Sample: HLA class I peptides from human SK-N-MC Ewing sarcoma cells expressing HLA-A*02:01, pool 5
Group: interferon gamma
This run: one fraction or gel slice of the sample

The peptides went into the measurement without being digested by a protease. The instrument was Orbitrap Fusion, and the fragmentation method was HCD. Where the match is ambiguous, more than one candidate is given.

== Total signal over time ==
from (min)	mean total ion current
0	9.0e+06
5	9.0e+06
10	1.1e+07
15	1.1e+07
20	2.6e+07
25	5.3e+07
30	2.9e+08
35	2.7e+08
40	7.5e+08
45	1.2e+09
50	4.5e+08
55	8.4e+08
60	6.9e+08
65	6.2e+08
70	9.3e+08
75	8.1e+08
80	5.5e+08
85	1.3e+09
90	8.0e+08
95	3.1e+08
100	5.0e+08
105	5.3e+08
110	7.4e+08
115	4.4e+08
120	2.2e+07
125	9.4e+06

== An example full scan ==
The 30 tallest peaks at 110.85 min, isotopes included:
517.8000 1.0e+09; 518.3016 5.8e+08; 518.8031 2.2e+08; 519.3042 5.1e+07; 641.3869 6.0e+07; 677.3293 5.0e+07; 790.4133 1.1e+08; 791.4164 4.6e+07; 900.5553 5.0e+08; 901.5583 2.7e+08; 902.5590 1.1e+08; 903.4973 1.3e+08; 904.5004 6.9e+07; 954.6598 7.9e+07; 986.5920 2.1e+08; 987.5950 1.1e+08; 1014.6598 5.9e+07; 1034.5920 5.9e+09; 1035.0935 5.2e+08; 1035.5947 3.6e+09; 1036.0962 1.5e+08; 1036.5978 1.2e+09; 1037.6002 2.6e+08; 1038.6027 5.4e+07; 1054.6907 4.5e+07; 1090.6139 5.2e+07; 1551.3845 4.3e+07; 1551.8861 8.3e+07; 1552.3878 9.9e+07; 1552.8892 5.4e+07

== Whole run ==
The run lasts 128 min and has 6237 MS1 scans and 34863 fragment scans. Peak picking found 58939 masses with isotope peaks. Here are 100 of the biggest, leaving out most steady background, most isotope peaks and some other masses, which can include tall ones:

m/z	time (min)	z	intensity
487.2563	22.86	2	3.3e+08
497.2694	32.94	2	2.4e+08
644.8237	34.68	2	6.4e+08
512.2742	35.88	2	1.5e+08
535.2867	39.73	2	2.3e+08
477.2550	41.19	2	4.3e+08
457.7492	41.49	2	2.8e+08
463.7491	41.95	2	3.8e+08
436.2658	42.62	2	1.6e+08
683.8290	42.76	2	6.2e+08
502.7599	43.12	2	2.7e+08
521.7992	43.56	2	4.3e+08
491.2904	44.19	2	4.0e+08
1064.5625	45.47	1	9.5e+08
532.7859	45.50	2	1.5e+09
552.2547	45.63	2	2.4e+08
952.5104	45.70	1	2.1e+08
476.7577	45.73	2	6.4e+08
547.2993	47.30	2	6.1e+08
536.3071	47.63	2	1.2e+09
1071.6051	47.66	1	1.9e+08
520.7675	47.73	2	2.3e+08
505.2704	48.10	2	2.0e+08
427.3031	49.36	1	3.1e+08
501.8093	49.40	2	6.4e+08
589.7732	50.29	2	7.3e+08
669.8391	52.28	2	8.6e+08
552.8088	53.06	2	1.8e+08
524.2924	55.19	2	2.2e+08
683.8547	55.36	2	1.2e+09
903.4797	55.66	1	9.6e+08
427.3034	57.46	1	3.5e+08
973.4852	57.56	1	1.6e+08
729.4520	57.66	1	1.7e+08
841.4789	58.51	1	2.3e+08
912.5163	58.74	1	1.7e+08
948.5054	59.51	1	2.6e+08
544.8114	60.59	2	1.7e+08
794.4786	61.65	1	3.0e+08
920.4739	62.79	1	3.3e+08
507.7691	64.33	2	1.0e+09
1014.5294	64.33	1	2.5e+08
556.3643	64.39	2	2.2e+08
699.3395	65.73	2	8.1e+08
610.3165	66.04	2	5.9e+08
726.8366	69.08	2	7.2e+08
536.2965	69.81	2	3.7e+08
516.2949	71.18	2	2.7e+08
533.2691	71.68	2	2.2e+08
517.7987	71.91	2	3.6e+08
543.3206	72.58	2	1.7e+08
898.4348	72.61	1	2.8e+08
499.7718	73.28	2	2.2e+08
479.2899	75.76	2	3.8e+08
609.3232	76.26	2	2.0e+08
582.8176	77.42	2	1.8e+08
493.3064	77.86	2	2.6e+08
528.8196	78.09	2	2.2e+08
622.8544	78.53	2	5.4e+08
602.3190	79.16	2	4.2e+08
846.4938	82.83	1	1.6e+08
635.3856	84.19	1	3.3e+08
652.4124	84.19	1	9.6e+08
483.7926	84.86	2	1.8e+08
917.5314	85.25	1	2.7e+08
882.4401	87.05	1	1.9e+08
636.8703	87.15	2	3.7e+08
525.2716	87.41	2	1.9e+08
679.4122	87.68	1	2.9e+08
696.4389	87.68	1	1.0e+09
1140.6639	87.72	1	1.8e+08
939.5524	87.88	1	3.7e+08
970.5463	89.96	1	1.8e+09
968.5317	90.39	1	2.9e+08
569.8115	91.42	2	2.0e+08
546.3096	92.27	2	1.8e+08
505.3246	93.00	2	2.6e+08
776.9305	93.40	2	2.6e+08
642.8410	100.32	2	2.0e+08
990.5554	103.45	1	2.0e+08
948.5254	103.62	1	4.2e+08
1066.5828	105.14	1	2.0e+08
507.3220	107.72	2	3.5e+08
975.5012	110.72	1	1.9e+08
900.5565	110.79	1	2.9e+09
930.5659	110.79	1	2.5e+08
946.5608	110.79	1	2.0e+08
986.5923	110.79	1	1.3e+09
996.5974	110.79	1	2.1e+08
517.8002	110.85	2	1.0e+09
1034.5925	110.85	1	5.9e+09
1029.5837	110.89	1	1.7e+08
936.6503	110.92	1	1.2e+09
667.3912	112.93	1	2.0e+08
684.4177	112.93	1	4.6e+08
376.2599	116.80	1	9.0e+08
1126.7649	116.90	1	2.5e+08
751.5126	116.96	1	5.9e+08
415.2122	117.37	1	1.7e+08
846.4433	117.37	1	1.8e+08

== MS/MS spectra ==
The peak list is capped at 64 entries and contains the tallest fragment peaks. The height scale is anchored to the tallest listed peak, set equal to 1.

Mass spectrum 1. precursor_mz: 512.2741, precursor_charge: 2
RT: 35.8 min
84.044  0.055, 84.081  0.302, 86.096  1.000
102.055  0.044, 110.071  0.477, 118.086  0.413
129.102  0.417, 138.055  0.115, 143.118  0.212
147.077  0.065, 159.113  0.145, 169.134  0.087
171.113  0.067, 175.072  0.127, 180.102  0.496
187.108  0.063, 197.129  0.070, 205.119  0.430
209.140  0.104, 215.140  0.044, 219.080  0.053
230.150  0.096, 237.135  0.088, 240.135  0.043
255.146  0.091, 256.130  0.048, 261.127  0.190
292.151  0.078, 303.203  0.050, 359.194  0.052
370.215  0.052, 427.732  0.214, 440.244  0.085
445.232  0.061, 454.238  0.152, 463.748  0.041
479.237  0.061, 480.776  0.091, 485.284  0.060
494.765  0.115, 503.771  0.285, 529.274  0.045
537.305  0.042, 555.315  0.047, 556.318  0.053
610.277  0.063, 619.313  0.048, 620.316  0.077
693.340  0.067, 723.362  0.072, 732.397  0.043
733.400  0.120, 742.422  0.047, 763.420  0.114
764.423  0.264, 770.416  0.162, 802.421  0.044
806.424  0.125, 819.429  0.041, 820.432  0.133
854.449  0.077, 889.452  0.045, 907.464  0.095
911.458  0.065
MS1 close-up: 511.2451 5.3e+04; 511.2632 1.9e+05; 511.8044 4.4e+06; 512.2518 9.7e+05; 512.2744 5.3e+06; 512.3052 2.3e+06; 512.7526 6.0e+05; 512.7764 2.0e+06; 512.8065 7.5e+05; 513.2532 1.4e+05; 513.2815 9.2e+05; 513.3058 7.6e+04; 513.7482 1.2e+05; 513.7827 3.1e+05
Peptide call: LM[Oxidation]TKEISSV, firm
Protein: DNA-dependent protein kinase catalytic subunit (PRKDC, P78527)
Ion assignments:
mz,ion
84.044,imm E-H2O
84.081,imm K-NH3
86.096,imm L/I
102.055,imm E
118.086,y1
187.108,y2-H2O
197.129,b2-CH4SO
205.119,y2
261.127,b2
292.151,y3
359.194,int TKE
555.315,b5-CH4SO
619.313,b5
732.397,b6
763.420,y7
819.429,b7

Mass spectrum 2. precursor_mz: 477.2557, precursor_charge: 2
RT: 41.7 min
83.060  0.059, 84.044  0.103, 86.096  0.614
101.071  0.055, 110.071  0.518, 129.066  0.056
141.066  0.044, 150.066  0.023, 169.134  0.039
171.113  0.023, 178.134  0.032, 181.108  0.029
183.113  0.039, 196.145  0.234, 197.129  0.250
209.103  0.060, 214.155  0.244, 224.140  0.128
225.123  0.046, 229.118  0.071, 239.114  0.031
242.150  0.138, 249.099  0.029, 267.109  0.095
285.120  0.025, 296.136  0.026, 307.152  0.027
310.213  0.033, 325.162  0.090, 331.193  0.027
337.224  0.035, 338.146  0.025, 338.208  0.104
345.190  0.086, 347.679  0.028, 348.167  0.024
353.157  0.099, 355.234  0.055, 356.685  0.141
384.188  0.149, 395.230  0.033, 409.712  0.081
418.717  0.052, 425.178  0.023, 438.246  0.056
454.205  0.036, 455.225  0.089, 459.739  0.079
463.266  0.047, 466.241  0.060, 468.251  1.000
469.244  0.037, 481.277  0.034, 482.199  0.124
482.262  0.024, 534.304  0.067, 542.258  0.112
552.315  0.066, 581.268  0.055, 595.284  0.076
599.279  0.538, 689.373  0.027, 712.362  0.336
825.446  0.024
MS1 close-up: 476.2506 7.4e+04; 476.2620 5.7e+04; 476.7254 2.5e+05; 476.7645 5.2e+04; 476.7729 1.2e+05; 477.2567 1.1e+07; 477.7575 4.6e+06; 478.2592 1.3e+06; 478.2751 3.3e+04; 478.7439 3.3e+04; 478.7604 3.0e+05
Peptide call: QLLGSAHEV, firm
Protein: Spectrin alpha chain, non-erythrocytic 1 (SPTAN1, Q13813)
Ion assignments:
mz,ion
84.044,imm E-H2O
86.096,imm L/I
101.071,a1
110.071,imm H
171.113,int LG
181.108,int AH-CO
209.103,int AH
214.155,a2
224.140,b2-H2O
225.123,b2-NH3
229.118,y2-H2O
239.114,int HE-CO
242.150,b2
249.099,int HE-H2O
267.109,int HE
296.136,int SAH
337.224,b3-H2O
338.146,int AHE
338.208,b3-NH3
345.190,b7-H2O^2
347.679,y7-H2O^2
353.157,int GSAH
355.234,b3
356.685,y7^2
384.188,y3
395.230,b4-NH3
409.712,b8-H2O^2
418.717,b8^2
425.178,int SAHE
455.225,y4
468.251,p-H2O^2
481.277,b5-H2O
482.262,b5-NH3
542.258,y5
552.315,b6-H2O
581.268,y6-H2O
599.279,y6
689.373,b7-H2O
712.362,y7
825.446,y8

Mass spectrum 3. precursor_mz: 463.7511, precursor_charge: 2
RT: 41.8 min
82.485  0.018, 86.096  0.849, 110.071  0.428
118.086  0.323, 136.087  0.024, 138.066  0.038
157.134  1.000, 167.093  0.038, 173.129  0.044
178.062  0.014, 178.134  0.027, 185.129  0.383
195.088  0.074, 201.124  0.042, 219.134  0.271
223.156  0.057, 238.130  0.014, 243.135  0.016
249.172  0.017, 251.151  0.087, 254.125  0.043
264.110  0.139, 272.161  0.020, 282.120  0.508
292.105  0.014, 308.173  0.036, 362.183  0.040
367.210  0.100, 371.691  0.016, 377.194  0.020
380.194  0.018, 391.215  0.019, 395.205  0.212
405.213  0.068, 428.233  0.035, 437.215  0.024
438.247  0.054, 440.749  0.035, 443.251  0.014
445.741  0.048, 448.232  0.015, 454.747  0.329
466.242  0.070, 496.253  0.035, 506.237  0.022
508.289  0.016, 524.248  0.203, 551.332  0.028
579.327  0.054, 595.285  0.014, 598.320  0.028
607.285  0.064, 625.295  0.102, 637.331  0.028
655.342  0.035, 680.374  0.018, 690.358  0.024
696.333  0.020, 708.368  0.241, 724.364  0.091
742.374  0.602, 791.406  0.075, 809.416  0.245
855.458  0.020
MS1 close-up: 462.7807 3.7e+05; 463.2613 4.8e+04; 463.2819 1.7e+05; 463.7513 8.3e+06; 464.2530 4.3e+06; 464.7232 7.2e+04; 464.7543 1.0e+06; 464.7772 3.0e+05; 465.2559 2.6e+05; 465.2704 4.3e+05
Peptide call: ALSGHLETV, firm
Protein: Annexin A2 (ANXA2, P07355) (or a close relative)
Ion assignments:
mz,ion
86.096,imm L/I
110.071,imm H
118.086,y1
157.134,a2
167.093,int GH-CO
185.129,b2
195.088,int GH
201.124,y2-H2O
219.134,y2
223.156,int HL-CO
243.135,int LE
251.151,int HL
264.110,int SGH-H2O
272.161,b3
282.120,int SGH
308.173,int GHL
362.183,int HLE-H2O
371.691,y7^2
380.194,int HLE
395.205,int LSGH
405.213,b8^2
428.233,y8^2
437.215,int GHLE
438.247,a5
443.251,y4-H2O
448.232,b5-H2O
454.747,p-H2O^2
466.242,b5
551.332,a6
579.327,b6
598.320,y5
637.331,y6-H2O
655.342,y6
680.374,a7
690.358,b7-H2O
708.368,b7
724.364,y7-H2O
742.374,y7
791.406,b8-H2O
809.416,b8
855.458,y8

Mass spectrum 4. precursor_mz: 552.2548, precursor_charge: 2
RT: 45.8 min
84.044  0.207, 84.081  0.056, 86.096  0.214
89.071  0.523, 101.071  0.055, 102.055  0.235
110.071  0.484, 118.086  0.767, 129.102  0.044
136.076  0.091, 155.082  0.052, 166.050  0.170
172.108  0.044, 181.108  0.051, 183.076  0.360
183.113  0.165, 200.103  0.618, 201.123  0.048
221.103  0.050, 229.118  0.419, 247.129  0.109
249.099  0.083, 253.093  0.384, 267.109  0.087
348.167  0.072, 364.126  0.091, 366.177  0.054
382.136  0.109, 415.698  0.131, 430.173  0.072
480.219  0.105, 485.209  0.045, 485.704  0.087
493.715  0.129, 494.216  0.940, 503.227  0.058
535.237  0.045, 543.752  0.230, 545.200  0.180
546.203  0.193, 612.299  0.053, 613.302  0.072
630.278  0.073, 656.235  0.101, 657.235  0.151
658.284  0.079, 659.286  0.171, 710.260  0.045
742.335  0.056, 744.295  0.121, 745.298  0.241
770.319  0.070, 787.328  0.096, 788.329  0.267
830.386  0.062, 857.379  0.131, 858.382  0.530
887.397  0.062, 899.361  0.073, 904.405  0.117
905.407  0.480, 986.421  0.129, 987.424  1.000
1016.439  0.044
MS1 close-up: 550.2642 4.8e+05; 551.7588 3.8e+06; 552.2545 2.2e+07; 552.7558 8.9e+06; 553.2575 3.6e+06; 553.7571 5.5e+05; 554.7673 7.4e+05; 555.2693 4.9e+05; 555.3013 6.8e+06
Peptide call: AQYEHDLEV, firm
Protein: GTP-binding nuclear protein Ran (RAN, P62826)
Ion assignments:
mz,ion
84.044,imm E-H2O
86.096,imm L/I
101.071,imm Q
102.055,imm E
110.071,imm H
118.086,y1
136.076,imm Y
172.108,a2
183.076,b2-NH3
200.103,b2
229.118,y2-H2O
247.129,y2
364.126,int EHD-H2O
366.177,int HDL
382.136,int EHD
430.173,int YEH
493.715,b8^2
545.200,int YEHD
612.299,y5
744.295,b6
857.379,b7
904.405,y7
986.421,b8

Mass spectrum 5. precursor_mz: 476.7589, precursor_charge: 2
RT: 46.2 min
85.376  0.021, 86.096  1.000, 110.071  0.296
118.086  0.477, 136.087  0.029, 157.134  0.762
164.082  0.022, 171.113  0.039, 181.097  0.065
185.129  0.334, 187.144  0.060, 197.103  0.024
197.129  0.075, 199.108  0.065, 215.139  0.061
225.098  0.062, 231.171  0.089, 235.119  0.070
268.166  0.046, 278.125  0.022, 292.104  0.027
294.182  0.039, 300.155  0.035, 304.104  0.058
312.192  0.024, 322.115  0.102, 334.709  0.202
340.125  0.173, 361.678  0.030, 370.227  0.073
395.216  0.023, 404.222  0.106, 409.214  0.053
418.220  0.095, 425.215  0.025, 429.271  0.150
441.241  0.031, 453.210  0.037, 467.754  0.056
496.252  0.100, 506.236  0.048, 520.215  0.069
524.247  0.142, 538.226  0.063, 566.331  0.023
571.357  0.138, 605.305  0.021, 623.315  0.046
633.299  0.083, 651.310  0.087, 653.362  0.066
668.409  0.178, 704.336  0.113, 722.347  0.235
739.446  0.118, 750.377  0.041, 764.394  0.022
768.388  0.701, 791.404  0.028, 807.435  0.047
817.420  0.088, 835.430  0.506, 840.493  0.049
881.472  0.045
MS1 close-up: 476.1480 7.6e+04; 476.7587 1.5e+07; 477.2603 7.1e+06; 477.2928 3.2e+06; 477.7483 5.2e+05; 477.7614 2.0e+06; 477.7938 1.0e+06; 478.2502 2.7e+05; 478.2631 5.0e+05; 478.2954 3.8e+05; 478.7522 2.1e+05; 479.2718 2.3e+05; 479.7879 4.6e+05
Peptide call: ALDSHPTIV, firm
Protein: DNA-binding protein inhibitor ID-2 (ID2, Q02363)
Ion assignments:
mz,ion
86.096,imm L/I
110.071,imm H
118.086,y1
157.134,a2
171.113,int PT-CO
181.097,int PT-H2O
185.129,b2
187.144,int TI-CO
197.103,int SH-CO
197.129,int TI-H2O
199.108,int PT
215.139,int TI
225.098,int SH
231.171,y2
235.119,int HP
294.182,int PTI-H2O
300.155,b3
312.192,int PTI
322.115,int DSH-H2O
340.125,int DSH
361.678,b7^2
409.214,b8-H2O^2
418.220,b8^2
429.271,y4
441.241,y8^2
453.210,int LDSH
467.754,p-H2O^2
496.252,a5
506.236,b5-H2O
524.247,b5
566.331,y5
653.362,y6
704.336,b7-H2O
722.347,b7
750.377,y7-H2O
768.388,y7
807.435,a8
817.420,b8-H2O
835.430,b8
881.472,y8

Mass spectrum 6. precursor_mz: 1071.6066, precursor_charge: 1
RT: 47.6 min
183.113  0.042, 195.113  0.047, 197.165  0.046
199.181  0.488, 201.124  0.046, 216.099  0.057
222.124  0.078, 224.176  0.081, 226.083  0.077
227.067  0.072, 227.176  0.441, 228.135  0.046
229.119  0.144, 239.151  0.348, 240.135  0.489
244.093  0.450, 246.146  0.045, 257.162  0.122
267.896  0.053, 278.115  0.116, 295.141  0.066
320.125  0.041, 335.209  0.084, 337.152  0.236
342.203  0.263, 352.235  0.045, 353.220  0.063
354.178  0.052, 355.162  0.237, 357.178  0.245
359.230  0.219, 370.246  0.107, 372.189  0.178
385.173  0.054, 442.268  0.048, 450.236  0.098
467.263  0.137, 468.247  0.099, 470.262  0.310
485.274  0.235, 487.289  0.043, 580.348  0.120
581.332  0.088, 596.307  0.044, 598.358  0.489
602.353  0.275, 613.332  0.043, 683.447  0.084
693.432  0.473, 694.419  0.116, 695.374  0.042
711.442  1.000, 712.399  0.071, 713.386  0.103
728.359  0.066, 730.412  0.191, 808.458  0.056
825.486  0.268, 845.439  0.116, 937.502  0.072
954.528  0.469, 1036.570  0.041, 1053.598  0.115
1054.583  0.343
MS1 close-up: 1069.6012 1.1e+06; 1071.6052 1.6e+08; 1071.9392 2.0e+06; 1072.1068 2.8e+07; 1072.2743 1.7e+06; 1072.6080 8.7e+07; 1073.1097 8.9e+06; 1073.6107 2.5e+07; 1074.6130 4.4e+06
Peptide call: ILDQKINEV, firm
Protein: Ornithine decarboxylase (ODC1, P11926)
Ion assignments:
mz,ion
199.181,a2
216.099,int DQ-CO
227.176,b2
228.135,int IN
229.119,y2-H2O
244.093,int DQ
257.162,int QK
342.203,b3
357.178,int LDQ
370.246,int QKI
372.189,int DQK
442.268,a4
470.262,b4
485.274,int LDQK
580.348,b5-H2O
581.332,b5-NH3
598.358,b5
602.353,y5
683.447,a6
693.432,b6-H2O
694.419,b6-NH3
711.442,b6
712.399,y6-H2O
713.386,y6-NH3
730.412,y6
808.458,b7-NH3
825.486,b7
845.439,y7
937.502,b8-NH3
954.528,b8
1053.598,p-H2O
1054.583,p-NH3

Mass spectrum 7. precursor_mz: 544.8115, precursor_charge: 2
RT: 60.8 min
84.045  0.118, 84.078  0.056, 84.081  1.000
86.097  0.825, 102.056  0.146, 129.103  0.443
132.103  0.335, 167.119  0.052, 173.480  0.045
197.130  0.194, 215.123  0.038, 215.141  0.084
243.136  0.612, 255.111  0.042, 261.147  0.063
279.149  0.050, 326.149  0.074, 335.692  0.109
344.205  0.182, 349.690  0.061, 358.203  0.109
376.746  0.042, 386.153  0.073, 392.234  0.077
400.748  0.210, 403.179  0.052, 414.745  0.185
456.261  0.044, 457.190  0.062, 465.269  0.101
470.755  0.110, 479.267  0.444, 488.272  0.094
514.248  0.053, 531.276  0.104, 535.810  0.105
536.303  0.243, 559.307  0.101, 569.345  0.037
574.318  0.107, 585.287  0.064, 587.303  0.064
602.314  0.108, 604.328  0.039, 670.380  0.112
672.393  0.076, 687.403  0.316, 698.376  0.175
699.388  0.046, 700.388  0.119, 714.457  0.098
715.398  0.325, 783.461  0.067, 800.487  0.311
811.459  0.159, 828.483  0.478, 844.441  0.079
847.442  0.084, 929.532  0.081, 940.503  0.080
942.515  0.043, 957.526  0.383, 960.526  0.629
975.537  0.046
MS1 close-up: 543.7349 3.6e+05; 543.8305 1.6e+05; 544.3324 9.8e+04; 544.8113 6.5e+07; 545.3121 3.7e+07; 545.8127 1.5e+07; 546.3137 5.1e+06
Peptide call: KMDRALLEL, firm
Protein: Elongation factor 2 (EEF2, P13639)
Ion assignments:
mz,ion
84.045,imm E-H2O
84.081,imm K-NH3
86.097,imm L/I
102.056,imm E
132.103,y1
243.136,y2-H2O
261.147,y2
349.690,b6-NH3^2
358.203,b6^2
403.179,int MDR
414.745,b7^2
456.261,int DRAL
470.755,b8-NH3^2
479.267,b8^2
514.248,b4-NH3
531.276,b4
535.810,p-H2O^2
536.303,p-NH3^2
574.318,a5
585.287,b5-NH3
602.314,b5
687.403,a6
698.376,b6-NH3
714.457,y6
715.398,b6
800.487,a7
811.459,b7-NH3
828.483,b7
929.532,a8
940.503,b8-NH3
942.515,y8-H2O
957.526,b8
960.526,y8

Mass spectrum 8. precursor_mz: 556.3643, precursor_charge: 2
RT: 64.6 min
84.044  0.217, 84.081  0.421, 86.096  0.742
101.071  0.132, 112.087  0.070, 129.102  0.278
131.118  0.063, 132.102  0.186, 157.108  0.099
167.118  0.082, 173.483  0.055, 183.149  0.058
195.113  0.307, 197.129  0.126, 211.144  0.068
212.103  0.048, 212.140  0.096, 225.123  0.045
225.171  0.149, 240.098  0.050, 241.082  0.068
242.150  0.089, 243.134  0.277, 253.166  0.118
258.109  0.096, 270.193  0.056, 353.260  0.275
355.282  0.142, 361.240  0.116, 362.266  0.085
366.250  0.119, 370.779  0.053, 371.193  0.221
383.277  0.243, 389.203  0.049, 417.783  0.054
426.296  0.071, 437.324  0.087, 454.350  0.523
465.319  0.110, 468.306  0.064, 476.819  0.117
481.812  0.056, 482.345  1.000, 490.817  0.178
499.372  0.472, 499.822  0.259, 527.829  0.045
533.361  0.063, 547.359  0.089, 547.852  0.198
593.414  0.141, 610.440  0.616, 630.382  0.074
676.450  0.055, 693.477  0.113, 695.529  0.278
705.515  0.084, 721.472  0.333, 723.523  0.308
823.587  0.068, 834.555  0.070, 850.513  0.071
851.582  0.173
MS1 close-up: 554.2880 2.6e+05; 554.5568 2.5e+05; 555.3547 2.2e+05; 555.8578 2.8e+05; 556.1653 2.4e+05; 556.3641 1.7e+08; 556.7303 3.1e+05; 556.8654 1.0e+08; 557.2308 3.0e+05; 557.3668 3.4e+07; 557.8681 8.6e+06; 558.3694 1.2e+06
Peptide call: RLLVKLQEL, firm
Protein: Signal transducer and activator of transcription 1-alpha/beta (STAT1, P42224)
Ion assignments:
mz,ion
84.044,imm E-H2O
84.081,imm K-NH3
86.096,imm L/I
101.071,imm Q
112.087,imm R-NH3
132.102,y1
240.098,int QE-H2O
242.150,int LQ
243.134,y2-H2O
253.166,b2-NH3
258.109,int QE
270.193,b2
353.260,b6-H2O^2
355.282,a3
362.266,b6^2
366.250,b3-NH3
371.193,y3-H2O
383.277,b3
389.203,y3
417.783,b7-NH3^2
426.296,b7^2
454.350,a4
465.319,b4-NH3
481.812,b8-H2O^2
482.345,b4
490.817,b8^2
547.359,p-H2O^2
547.852,p-NH3^2
593.414,b5-NH3
610.440,b5
630.382,y5
695.529,a6
705.515,b6-H2O
723.523,b6
823.587,a7
834.555,b7-NH3
851.582,b7

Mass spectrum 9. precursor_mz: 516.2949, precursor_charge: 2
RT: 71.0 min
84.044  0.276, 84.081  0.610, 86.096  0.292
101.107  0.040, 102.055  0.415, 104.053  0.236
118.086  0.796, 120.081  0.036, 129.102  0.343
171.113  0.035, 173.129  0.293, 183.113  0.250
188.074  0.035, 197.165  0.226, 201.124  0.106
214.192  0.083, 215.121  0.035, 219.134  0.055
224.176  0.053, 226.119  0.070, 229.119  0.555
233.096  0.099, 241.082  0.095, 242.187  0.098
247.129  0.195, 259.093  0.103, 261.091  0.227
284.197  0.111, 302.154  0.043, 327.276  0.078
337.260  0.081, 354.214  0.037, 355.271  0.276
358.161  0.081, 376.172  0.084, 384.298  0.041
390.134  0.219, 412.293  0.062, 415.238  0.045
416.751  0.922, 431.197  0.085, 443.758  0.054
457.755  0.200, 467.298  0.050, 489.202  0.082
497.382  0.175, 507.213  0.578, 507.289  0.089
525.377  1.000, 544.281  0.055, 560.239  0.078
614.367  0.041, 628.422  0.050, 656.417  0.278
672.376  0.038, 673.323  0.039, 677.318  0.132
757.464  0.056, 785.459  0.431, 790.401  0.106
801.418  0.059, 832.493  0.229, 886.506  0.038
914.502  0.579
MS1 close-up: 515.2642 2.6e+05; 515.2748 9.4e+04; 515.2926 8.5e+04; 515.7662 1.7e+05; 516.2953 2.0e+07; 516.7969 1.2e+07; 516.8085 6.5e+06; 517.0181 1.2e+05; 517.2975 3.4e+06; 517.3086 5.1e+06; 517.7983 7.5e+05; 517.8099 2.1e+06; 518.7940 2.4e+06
Peptide call: KIIGIMEEV, firm
Protein: DNA mismatch repair protein Msh6 (MSH6, P52701)
Ion assignments:
mz,ion
84.044,imm E-H2O
84.081,imm K-NH3
86.096,imm L/I
101.107,a1
102.055,imm E
104.053,imm M
118.086,y1
171.113,int IG
214.192,a2
224.176,b2-H2O
229.119,y2-H2O
233.096,int ME-CO
241.082,int EE-H2O
242.187,b2
247.129,y2
259.093,int EE
261.091,int ME
284.197,int IIG
302.154,int GIM
327.276,a3
337.260,b3-H2O
355.271,b3
358.161,y3-H2O
376.172,y3
384.298,a4
390.134,int MEE
412.293,b4
415.238,int IGIM
431.197,int GIME
457.755,b8^2
489.202,y4-H2O
497.382,a5
507.213,y4
507.289,p-H2O^2
525.377,b5
628.422,a6
656.417,b6
677.318,y6
757.464,a7
785.459,b7
790.401,y7
886.506,a8
914.502,b8

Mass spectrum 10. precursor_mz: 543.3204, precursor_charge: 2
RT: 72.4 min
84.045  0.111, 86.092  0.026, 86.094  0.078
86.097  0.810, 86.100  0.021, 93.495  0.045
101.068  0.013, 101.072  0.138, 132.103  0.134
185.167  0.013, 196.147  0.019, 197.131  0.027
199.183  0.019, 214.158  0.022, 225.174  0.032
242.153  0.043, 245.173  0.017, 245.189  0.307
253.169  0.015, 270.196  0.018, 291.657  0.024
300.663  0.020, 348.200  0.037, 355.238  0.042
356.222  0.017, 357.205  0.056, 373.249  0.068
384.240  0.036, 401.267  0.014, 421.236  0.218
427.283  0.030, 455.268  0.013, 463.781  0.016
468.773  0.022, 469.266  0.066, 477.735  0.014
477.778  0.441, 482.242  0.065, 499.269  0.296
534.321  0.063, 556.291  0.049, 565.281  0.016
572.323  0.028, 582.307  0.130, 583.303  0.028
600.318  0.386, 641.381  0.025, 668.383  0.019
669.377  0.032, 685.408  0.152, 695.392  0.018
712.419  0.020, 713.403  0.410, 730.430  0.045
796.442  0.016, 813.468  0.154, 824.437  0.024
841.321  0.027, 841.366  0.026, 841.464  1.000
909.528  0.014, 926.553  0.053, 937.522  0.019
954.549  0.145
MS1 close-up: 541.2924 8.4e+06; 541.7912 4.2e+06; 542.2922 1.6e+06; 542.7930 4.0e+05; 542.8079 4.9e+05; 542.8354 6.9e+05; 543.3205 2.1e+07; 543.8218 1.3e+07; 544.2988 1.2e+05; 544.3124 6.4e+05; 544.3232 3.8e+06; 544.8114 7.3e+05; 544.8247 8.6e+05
Peptide call: RLNDTIQLL, firm
Protein: E3 ubiquitin-protein ligase UHRF1 (UHRF1, Q96T88)
Ion assignments:
mz,ion
84.045,imm Q-NH3
86.097,imm L/I
101.072,imm Q
132.103,y1
214.158,int IQ-CO
242.153,int IQ
245.189,y2
253.169,b2-NH3
270.196,b2
291.657,b5-H2O^2
300.663,b5^2
348.200,b6-H2O^2
355.238,y3-H2O
356.222,y3-NH3
357.205,b6^2
373.249,y3
384.240,b3
421.236,b7^2
468.773,b8-H2O^2
469.266,b8-NH3^2
477.778,b8^2
482.242,b4-NH3
499.269,b4
534.321,p-H2O^2
572.323,a5
582.307,b5-H2O
600.318,b5
685.408,a6
695.392,b6-H2O
713.403,b6
813.468,a7
824.437,b7-NH3
841.464,b7
926.553,a8
937.522,b8-NH3
954.549,b8

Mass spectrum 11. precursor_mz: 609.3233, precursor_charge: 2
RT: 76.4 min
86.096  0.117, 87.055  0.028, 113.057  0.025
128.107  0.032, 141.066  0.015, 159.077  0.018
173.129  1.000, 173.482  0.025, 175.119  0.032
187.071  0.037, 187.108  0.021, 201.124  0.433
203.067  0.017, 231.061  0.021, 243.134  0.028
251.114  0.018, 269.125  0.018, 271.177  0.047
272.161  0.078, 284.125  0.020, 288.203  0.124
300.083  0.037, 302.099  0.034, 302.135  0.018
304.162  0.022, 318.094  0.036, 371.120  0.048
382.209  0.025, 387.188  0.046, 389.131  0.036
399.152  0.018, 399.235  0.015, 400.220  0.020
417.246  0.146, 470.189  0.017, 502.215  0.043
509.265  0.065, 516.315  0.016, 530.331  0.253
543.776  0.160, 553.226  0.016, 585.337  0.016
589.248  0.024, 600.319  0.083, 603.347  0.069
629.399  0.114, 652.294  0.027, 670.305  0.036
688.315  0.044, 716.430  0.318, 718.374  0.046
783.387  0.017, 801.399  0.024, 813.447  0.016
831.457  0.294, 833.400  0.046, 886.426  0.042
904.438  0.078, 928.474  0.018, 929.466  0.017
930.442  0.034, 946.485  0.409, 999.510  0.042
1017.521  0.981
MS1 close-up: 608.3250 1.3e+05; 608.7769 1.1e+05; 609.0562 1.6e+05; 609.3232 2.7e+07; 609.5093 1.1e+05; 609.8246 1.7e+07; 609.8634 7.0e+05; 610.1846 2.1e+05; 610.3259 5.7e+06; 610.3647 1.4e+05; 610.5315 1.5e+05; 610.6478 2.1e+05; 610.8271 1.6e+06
Peptide call: SLADDSVLERL, firm
Protein: Midasin (MDN1, Q9NU22)
Ion assignments:
mz,ion
86.096,imm L/I
159.077,int AD-CO
173.129,a2
187.071,int AD
187.108,int SV
201.124,b2
203.067,int DS
231.061,int DD
243.134,int LE
271.177,y2-NH3
272.161,b3
284.125,int DSV-H2O
288.203,y2
300.083,int DDS-H2O
302.099,int ADD
302.135,int DSV
318.094,int DDS
387.188,b4
389.131,int ADDS
399.235,y3-H2O
400.220,y3-NH3
417.246,y3
502.215,b5
509.265,y9^2
530.331,y4
543.776,b10^2
589.248,b6
600.319,p-H2O^2
629.399,y5
670.305,b7-H2O
688.315,b7
716.430,y6
783.387,b8-H2O
801.399,b8
813.447,y7-H2O
831.457,y7
928.474,y8-H2O
929.466,y8-NH3
930.442,b9
946.485,y8
999.510,y9-H2O
1017.521,y9

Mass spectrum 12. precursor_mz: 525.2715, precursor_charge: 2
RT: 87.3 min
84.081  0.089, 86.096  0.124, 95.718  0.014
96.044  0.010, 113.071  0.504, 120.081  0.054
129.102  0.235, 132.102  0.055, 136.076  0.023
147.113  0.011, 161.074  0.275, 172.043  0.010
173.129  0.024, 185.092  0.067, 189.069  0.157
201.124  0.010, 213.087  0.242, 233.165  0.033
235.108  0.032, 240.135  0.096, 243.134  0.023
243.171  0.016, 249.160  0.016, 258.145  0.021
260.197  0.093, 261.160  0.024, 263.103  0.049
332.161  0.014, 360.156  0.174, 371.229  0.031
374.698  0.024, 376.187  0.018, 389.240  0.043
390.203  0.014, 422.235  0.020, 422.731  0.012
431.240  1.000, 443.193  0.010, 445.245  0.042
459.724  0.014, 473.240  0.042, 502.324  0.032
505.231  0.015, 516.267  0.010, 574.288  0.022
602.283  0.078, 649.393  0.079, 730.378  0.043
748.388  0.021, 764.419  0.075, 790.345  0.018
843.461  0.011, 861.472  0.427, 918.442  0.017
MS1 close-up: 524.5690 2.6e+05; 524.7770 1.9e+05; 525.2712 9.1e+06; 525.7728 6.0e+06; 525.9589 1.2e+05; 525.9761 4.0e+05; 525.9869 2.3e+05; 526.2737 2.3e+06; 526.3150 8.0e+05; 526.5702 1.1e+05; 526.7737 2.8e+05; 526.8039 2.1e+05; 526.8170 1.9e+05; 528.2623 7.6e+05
Peptide call: GMPDFLEKL, firm
Protein: StAR-related lipid transfer protein 7, mitochondrial (STARD7, Q9NQZ5)
Ion assignments:
mz,ion
84.081,imm K-NH3
86.096,imm L/I
120.081,imm F
132.102,y1
161.074,a2
185.092,int PD-CO
189.069,b2
213.087,int PD
233.165,int FL-CO
235.108,int DF-CO
240.135,int EK-H2O
243.134,int LE
243.171,y2-NH3
258.145,int EK
260.197,y2
261.160,int FL
263.103,int DF
360.156,int PDF
371.229,y3-H2O
376.187,int DFL
389.240,y3
390.203,int FLE
422.235,y7-H2O^2
422.731,y7-NH3^2
431.240,y7^2
459.724,b8^2
473.240,int PDFL
502.324,y4
505.231,int DFLE
516.267,p-H2O^2
602.283,int PDFLE
649.393,y5
730.378,int PDFLEK
764.419,y6
790.345,b7
843.461,y7-H2O
861.472,y7
918.442,b8

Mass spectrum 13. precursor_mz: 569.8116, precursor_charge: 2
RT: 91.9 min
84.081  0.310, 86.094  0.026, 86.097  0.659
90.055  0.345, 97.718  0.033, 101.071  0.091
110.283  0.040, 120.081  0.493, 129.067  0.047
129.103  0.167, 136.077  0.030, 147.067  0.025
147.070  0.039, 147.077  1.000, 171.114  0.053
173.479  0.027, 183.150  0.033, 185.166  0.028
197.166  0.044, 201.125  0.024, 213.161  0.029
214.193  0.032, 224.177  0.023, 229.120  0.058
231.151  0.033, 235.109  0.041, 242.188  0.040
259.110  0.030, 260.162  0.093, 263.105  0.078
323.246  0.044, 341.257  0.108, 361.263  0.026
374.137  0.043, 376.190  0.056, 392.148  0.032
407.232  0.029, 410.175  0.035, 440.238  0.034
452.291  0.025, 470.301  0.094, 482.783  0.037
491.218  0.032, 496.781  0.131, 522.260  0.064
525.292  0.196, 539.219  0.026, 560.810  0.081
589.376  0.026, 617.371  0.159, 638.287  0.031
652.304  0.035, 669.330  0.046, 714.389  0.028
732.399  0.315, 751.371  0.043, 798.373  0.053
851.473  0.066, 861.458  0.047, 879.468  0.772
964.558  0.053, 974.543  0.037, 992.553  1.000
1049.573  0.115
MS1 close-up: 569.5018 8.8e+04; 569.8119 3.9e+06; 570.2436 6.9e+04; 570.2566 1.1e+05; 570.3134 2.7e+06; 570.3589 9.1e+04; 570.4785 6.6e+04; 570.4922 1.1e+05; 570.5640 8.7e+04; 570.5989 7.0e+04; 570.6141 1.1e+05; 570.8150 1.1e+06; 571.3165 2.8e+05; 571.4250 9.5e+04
Peptide call: KLVEFDFLGA, firm
Protein: Transforming acidic coiled-coil-containing protein 3 (TACC3, Q9Y6A5)
Ion assignments:
mz,ion
84.081,imm K-NH3
86.097,imm L/I
90.055,y1
120.081,imm F
129.067,y2-H2O
147.077,y2
171.114,int LG
185.166,int LV-CO
201.125,int VE-CO
213.161,int LV
214.193,a2
224.177,b2-H2O
229.120,int VE
235.109,int FD-CO
242.188,b2
260.162,y3
263.105,int FD
323.246,b3-H2O
341.257,b3
374.137,int EFD-H2O
376.190,int VEF
392.148,int EFD
407.232,y4
410.175,int FDF
440.238,b7^2
452.291,b4-H2O
470.301,b4
491.218,int VEFD
496.781,b8^2
522.260,y5
525.292,b9^2
539.219,int EFDF
560.810,p-H2O^2
589.376,a5
617.371,b5
669.330,y6
714.389,b6-H2O
732.399,b6
798.373,y7
851.473,a7
861.458,b7-H2O
879.468,b7
964.558,a8
974.543,b8-H2O
992.553,b8
1049.573,b9

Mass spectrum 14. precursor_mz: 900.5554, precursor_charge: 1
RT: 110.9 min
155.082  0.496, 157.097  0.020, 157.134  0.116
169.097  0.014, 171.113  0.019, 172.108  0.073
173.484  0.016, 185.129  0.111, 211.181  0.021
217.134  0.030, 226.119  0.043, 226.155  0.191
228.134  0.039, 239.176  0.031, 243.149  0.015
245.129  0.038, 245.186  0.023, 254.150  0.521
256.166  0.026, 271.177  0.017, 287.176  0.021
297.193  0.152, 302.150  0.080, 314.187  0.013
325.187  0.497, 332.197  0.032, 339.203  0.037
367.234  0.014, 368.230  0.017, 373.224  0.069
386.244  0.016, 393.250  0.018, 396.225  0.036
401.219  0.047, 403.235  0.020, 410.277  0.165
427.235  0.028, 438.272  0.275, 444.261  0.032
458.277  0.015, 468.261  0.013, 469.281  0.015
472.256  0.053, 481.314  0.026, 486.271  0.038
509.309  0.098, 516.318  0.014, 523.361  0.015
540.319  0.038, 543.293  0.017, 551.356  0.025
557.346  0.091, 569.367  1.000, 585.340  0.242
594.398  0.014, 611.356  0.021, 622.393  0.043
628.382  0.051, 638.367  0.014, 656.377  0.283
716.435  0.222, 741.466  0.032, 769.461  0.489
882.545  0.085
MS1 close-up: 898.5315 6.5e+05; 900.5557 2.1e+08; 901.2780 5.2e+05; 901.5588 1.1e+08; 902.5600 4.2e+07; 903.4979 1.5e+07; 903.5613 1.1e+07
Peptide call: ALFPGVALL, firm
Protein: Protein disulfide-isomerase A3 (PDIA3, P30101)
Ion assignments:
mz,ion
155.082,int PG
157.097,int GV
157.134,a2
171.113,int VA
185.129,b2
217.134,int FP-CO
228.134,int GVA
245.129,int FP
245.186,y2
254.150,int PGV
302.150,int FPG
325.187,int PGVA
332.197,b3
401.219,int FPGV
438.272,int PGVAL
458.277,a5
468.261,b5-H2O
486.271,b5
557.346,a6
569.367,y6
585.340,b6
628.382,a7
638.367,b7-H2O
656.377,b7
716.435,y7
741.466,a8
769.461,b8
882.545,p-H2O

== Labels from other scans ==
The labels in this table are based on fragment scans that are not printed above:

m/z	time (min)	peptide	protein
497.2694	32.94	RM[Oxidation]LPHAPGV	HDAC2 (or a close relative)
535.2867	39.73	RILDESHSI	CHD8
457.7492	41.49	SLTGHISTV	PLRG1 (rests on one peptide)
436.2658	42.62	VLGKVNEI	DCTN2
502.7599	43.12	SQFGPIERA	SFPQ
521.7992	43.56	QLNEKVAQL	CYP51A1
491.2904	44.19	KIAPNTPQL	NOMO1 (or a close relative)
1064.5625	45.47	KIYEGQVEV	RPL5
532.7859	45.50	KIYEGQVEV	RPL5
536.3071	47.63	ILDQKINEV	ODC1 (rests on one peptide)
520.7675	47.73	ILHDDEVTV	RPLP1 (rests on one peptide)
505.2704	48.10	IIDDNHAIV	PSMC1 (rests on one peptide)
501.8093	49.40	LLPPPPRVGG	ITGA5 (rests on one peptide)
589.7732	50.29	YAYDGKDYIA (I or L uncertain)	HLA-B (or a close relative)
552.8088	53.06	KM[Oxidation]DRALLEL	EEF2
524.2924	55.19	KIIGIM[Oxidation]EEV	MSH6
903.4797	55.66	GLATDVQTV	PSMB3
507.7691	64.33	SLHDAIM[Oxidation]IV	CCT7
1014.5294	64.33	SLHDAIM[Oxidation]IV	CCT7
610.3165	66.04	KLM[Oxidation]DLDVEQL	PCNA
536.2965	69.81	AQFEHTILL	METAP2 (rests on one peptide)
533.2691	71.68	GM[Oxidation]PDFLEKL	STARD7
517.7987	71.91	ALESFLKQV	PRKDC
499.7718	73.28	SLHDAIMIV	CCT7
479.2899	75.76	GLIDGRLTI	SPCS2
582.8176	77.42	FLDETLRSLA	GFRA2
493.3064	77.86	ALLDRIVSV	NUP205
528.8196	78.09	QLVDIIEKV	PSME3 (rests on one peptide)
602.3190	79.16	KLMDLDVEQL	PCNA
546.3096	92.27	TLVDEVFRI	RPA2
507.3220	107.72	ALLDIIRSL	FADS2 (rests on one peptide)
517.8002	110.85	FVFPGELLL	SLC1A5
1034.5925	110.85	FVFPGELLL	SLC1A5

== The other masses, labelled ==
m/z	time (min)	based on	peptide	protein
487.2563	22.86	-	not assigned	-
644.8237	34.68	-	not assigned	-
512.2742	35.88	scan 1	LM[Oxidation]TKEISSV	PRKDC
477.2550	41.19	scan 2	QLLGSAHEV	SPTAN1
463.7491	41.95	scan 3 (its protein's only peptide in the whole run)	ALSGHLETV	ANXA2 (or a close relative) (rests on one peptide)
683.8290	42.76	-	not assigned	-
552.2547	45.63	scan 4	AQYEHDLEV	RAN
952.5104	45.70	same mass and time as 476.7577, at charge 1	ALDSHPTIV	ID2
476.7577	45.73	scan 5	ALDSHPTIV	ID2
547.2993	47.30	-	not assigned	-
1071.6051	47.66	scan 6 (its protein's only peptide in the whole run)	ILDQKINEV	ODC1 (rests on one peptide)
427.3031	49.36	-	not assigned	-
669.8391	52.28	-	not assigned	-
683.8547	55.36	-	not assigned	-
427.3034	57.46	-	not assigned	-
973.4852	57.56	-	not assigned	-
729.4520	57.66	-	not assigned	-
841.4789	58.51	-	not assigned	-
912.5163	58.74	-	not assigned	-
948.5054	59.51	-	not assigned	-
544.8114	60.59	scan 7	KMDRALLEL	EEF2
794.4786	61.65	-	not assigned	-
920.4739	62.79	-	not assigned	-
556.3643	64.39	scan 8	RLLVKLQEL	STAT1
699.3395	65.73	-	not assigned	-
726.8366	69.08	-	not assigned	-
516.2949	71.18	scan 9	KIIGIMEEV	MSH6
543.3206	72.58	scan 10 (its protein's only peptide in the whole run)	RLNDTIQLL	UHRF1 (rests on one peptide)
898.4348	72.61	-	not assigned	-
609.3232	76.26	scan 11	SLADDSVLERL	MDN1
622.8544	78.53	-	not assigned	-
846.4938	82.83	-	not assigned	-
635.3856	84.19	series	likely a PEG-type polymer or detergent, one of a series with steps of C2H4O	-
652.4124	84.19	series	likely a PEG-type polymer or detergent, one of a series with steps of C2H4O	-
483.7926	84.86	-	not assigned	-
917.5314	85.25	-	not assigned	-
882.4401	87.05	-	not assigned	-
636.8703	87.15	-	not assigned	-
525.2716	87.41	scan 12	GMPDFLEKL	STARD7
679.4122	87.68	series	likely a PEG-type polymer or detergent, one of a series with steps of C2H4O	-
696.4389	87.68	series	likely a PEG-type polymer or detergent, one of a series with steps of C2H4O	-
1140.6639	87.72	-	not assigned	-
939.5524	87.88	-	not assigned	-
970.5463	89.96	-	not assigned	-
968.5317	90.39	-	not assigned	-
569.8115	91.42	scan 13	KLVEFDFLGA	TACC3
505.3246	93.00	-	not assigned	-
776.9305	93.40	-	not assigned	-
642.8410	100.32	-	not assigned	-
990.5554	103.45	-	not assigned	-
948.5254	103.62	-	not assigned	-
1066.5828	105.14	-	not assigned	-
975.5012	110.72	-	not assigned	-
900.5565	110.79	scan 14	ALFPGVALL	PDIA3
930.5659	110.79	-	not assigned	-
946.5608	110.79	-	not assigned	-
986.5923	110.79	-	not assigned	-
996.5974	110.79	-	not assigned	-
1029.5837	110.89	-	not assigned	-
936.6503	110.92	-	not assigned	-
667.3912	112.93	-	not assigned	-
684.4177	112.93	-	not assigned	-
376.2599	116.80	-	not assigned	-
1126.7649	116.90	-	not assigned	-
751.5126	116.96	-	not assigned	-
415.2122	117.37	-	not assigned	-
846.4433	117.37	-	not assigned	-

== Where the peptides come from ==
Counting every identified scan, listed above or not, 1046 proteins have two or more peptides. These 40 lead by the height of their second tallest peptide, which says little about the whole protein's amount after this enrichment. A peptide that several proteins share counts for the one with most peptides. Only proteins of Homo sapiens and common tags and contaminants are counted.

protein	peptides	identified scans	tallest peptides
DNA-dependent protein kinase catalytic subunit (PRKDC, P78527)	15	51	3.6e+08 1.5e+08 9.5e+07
Signal transducer and activator of transcription 1-alpha/beta (STAT1, P42224)	9	52	2.2e+08 1.2e+08 1.0e+08
Nuclear pore complex protein Nup205 (NUP205, Q92621)	9	21	2.6e+08 9.3e+07 2.5e+06
Cytoplasmic dynein 1 heavy chain 1 (DYNC1H1, Q14204)	15	44	1.3e+08 8.2e+07 8.1e+07
Cleavage and polyadenylation specificity factor subunit 1 (CPSF1, Q10570)	5	18	9.1e+07 6.6e+07 2.4e+06
Ribosomal protein uL24-like (RPL26L1, Q9UNX3) (or a close relative)	2	8	9.2e+07 6.5e+07
Double-strand-break repair protein rad21 homolog (RAD21, O60216)	5	47	7.8e+07 3.8e+07 2.9e+07
Breast cancer type 2 susceptibility protein (BRCA2, P51587)	5	10	4.8e+07 3.7e+07 2.9e+06
Fatty acid synthase (FASN, P49327)	10	25	3.9e+07 3.5e+07 2.6e+07
Guanylate-binding protein 4 (GBP4, Q96PP9)	4	11	3.6e+07 3.0e+07 2.7e+06
Rabankyrin-5 (ANKFY1, Q9P2R3)	4	24	5.1e+07 2.8e+07 1.2e+06
HLA class I histocompatibility antigen, C alpha chain (HLA-C, P10321)	5	8	2.9e+07 2.7e+07 2.9e+06
Protein disulfide-isomerase A3 (PDIA3, P30101)	3	31	2.9e+09 2.6e+07 0
Heterogeneous nuclear ribonucleoprotein M (HNRNPM, P52272)	11	37	2.7e+07 2.5e+07 9.2e+06
Caveolin-1 (CAV1, Q03135)	4	13	3.6e+07 2.2e+07 2.9e+06
E3 ubiquitin-protein ligase TRIP12 (TRIP12, Q14669)	3	7	2.0e+07 1.9e+07 5.2e+06
Eukaryotic translation initiation factor 3 subunit L (EIF3L, Q9Y262)	3	7	2.8e+07 1.9e+07 3.4e+05
Midasin (MDN1, Q9NU22)	8	18	2.0e+08 1.8e+07 1.9e+06
Large ribosomal subunit protein uL6 (RPL9, P32969)	5	18	3.0e+07 1.8e+07 1.0e+07
Probable E3 ubiquitin-protein ligase HERC1 (HERC1, Q15751)	6	16	4.1e+07 1.7e+07 6.4e+06
Large ribosomal subunit protein uL18 (RPL5, P46777)	4	69	1.5e+09 1.6e+07 1.4e+06
Elongation factor 2 (EEF2, P13639)	6	45	1.8e+08 1.6e+07 5.1e+06
E3 ubiquitin-protein ligase RNF213 (RNF213, Q63HN8)	11	28	1.8e+07 1.6e+07 1.2e+07
E3 ubiquitin-protein ligase UBR4 (UBR4, Q5T4S7)	9	17	1.7e+07 1.6e+07 2.6e+06
Serine/threonine-protein phosphatase 6 regulatory subunit 3 (PPP6R3, Q5H9R7)	3	10	4.2e+07 1.6e+07 0
Intraflagellar transport protein 172 homolog (IFT172, Q9UG01)	6	19	3.2e+07 1.5e+07 1.2e+06
Membrane-associated tyrosine- and threonine-specific cdc2-inhibitory kinase (PKMYT1, Q99640)	3	10	5.7e+07 1.5e+07 7.2e+05
Histidine--tRNA ligase, cytoplasmic (HARS1, P12081)	3	12	2.5e+07 1.4e+07 1.2e+06
Dynamin-like GTPase OPA1, mitochondrial (OPA1, O60313)	3	11	1.8e+07 1.4e+07 0
HLA class I histocompatibility antigen, alpha chain E (HLA-E, P13747)	3	65	2.1e+07 1.3e+07 9.2e+06
Proliferating cell nuclear antigen (PCNA, P12004)	3	50	5.9e+08 1.3e+07 5.1e+06
Heat shock cognate 71 kDa protein (HSPA8, P11142)	10	34	2.9e+07 1.3e+07 9.9e+06
Neutral amino acid transporter B(0) (SLC1A5, Q15758)	4	9	1.0e+09 1.3e+07 3.1e+06
Poly(U)-binding-splicing factor PUF60 (PUF60, Q9UHX1)	2	8	1.9e+07 1.3e+07
Integrator complex subunit 8 (INTS8, Q75QN2)	2	7	3.2e+07 1.3e+07
Clustered mitochondria protein homolog (CLUH, O75153)	5	13	6.9e+07 1.2e+07 1.1e+07
Clathrin heavy chain 1 (CLTC, Q00610)	7	22	1.2e+07 1.1e+07 8.3e+06
Multifunctional protein CAD (CAD, P27708)	7	10	1.6e+07 1.1e+07 2.9e+06
Beta-citrylglutamate synthase B (RIMKLB, Q9ULI2)	2	5	2.2e+07 1.1e+07
AP-3 complex subunit delta-1 (AP3D1, O14617)	8	24	6.5e+07 1.0e+07 6.3e+06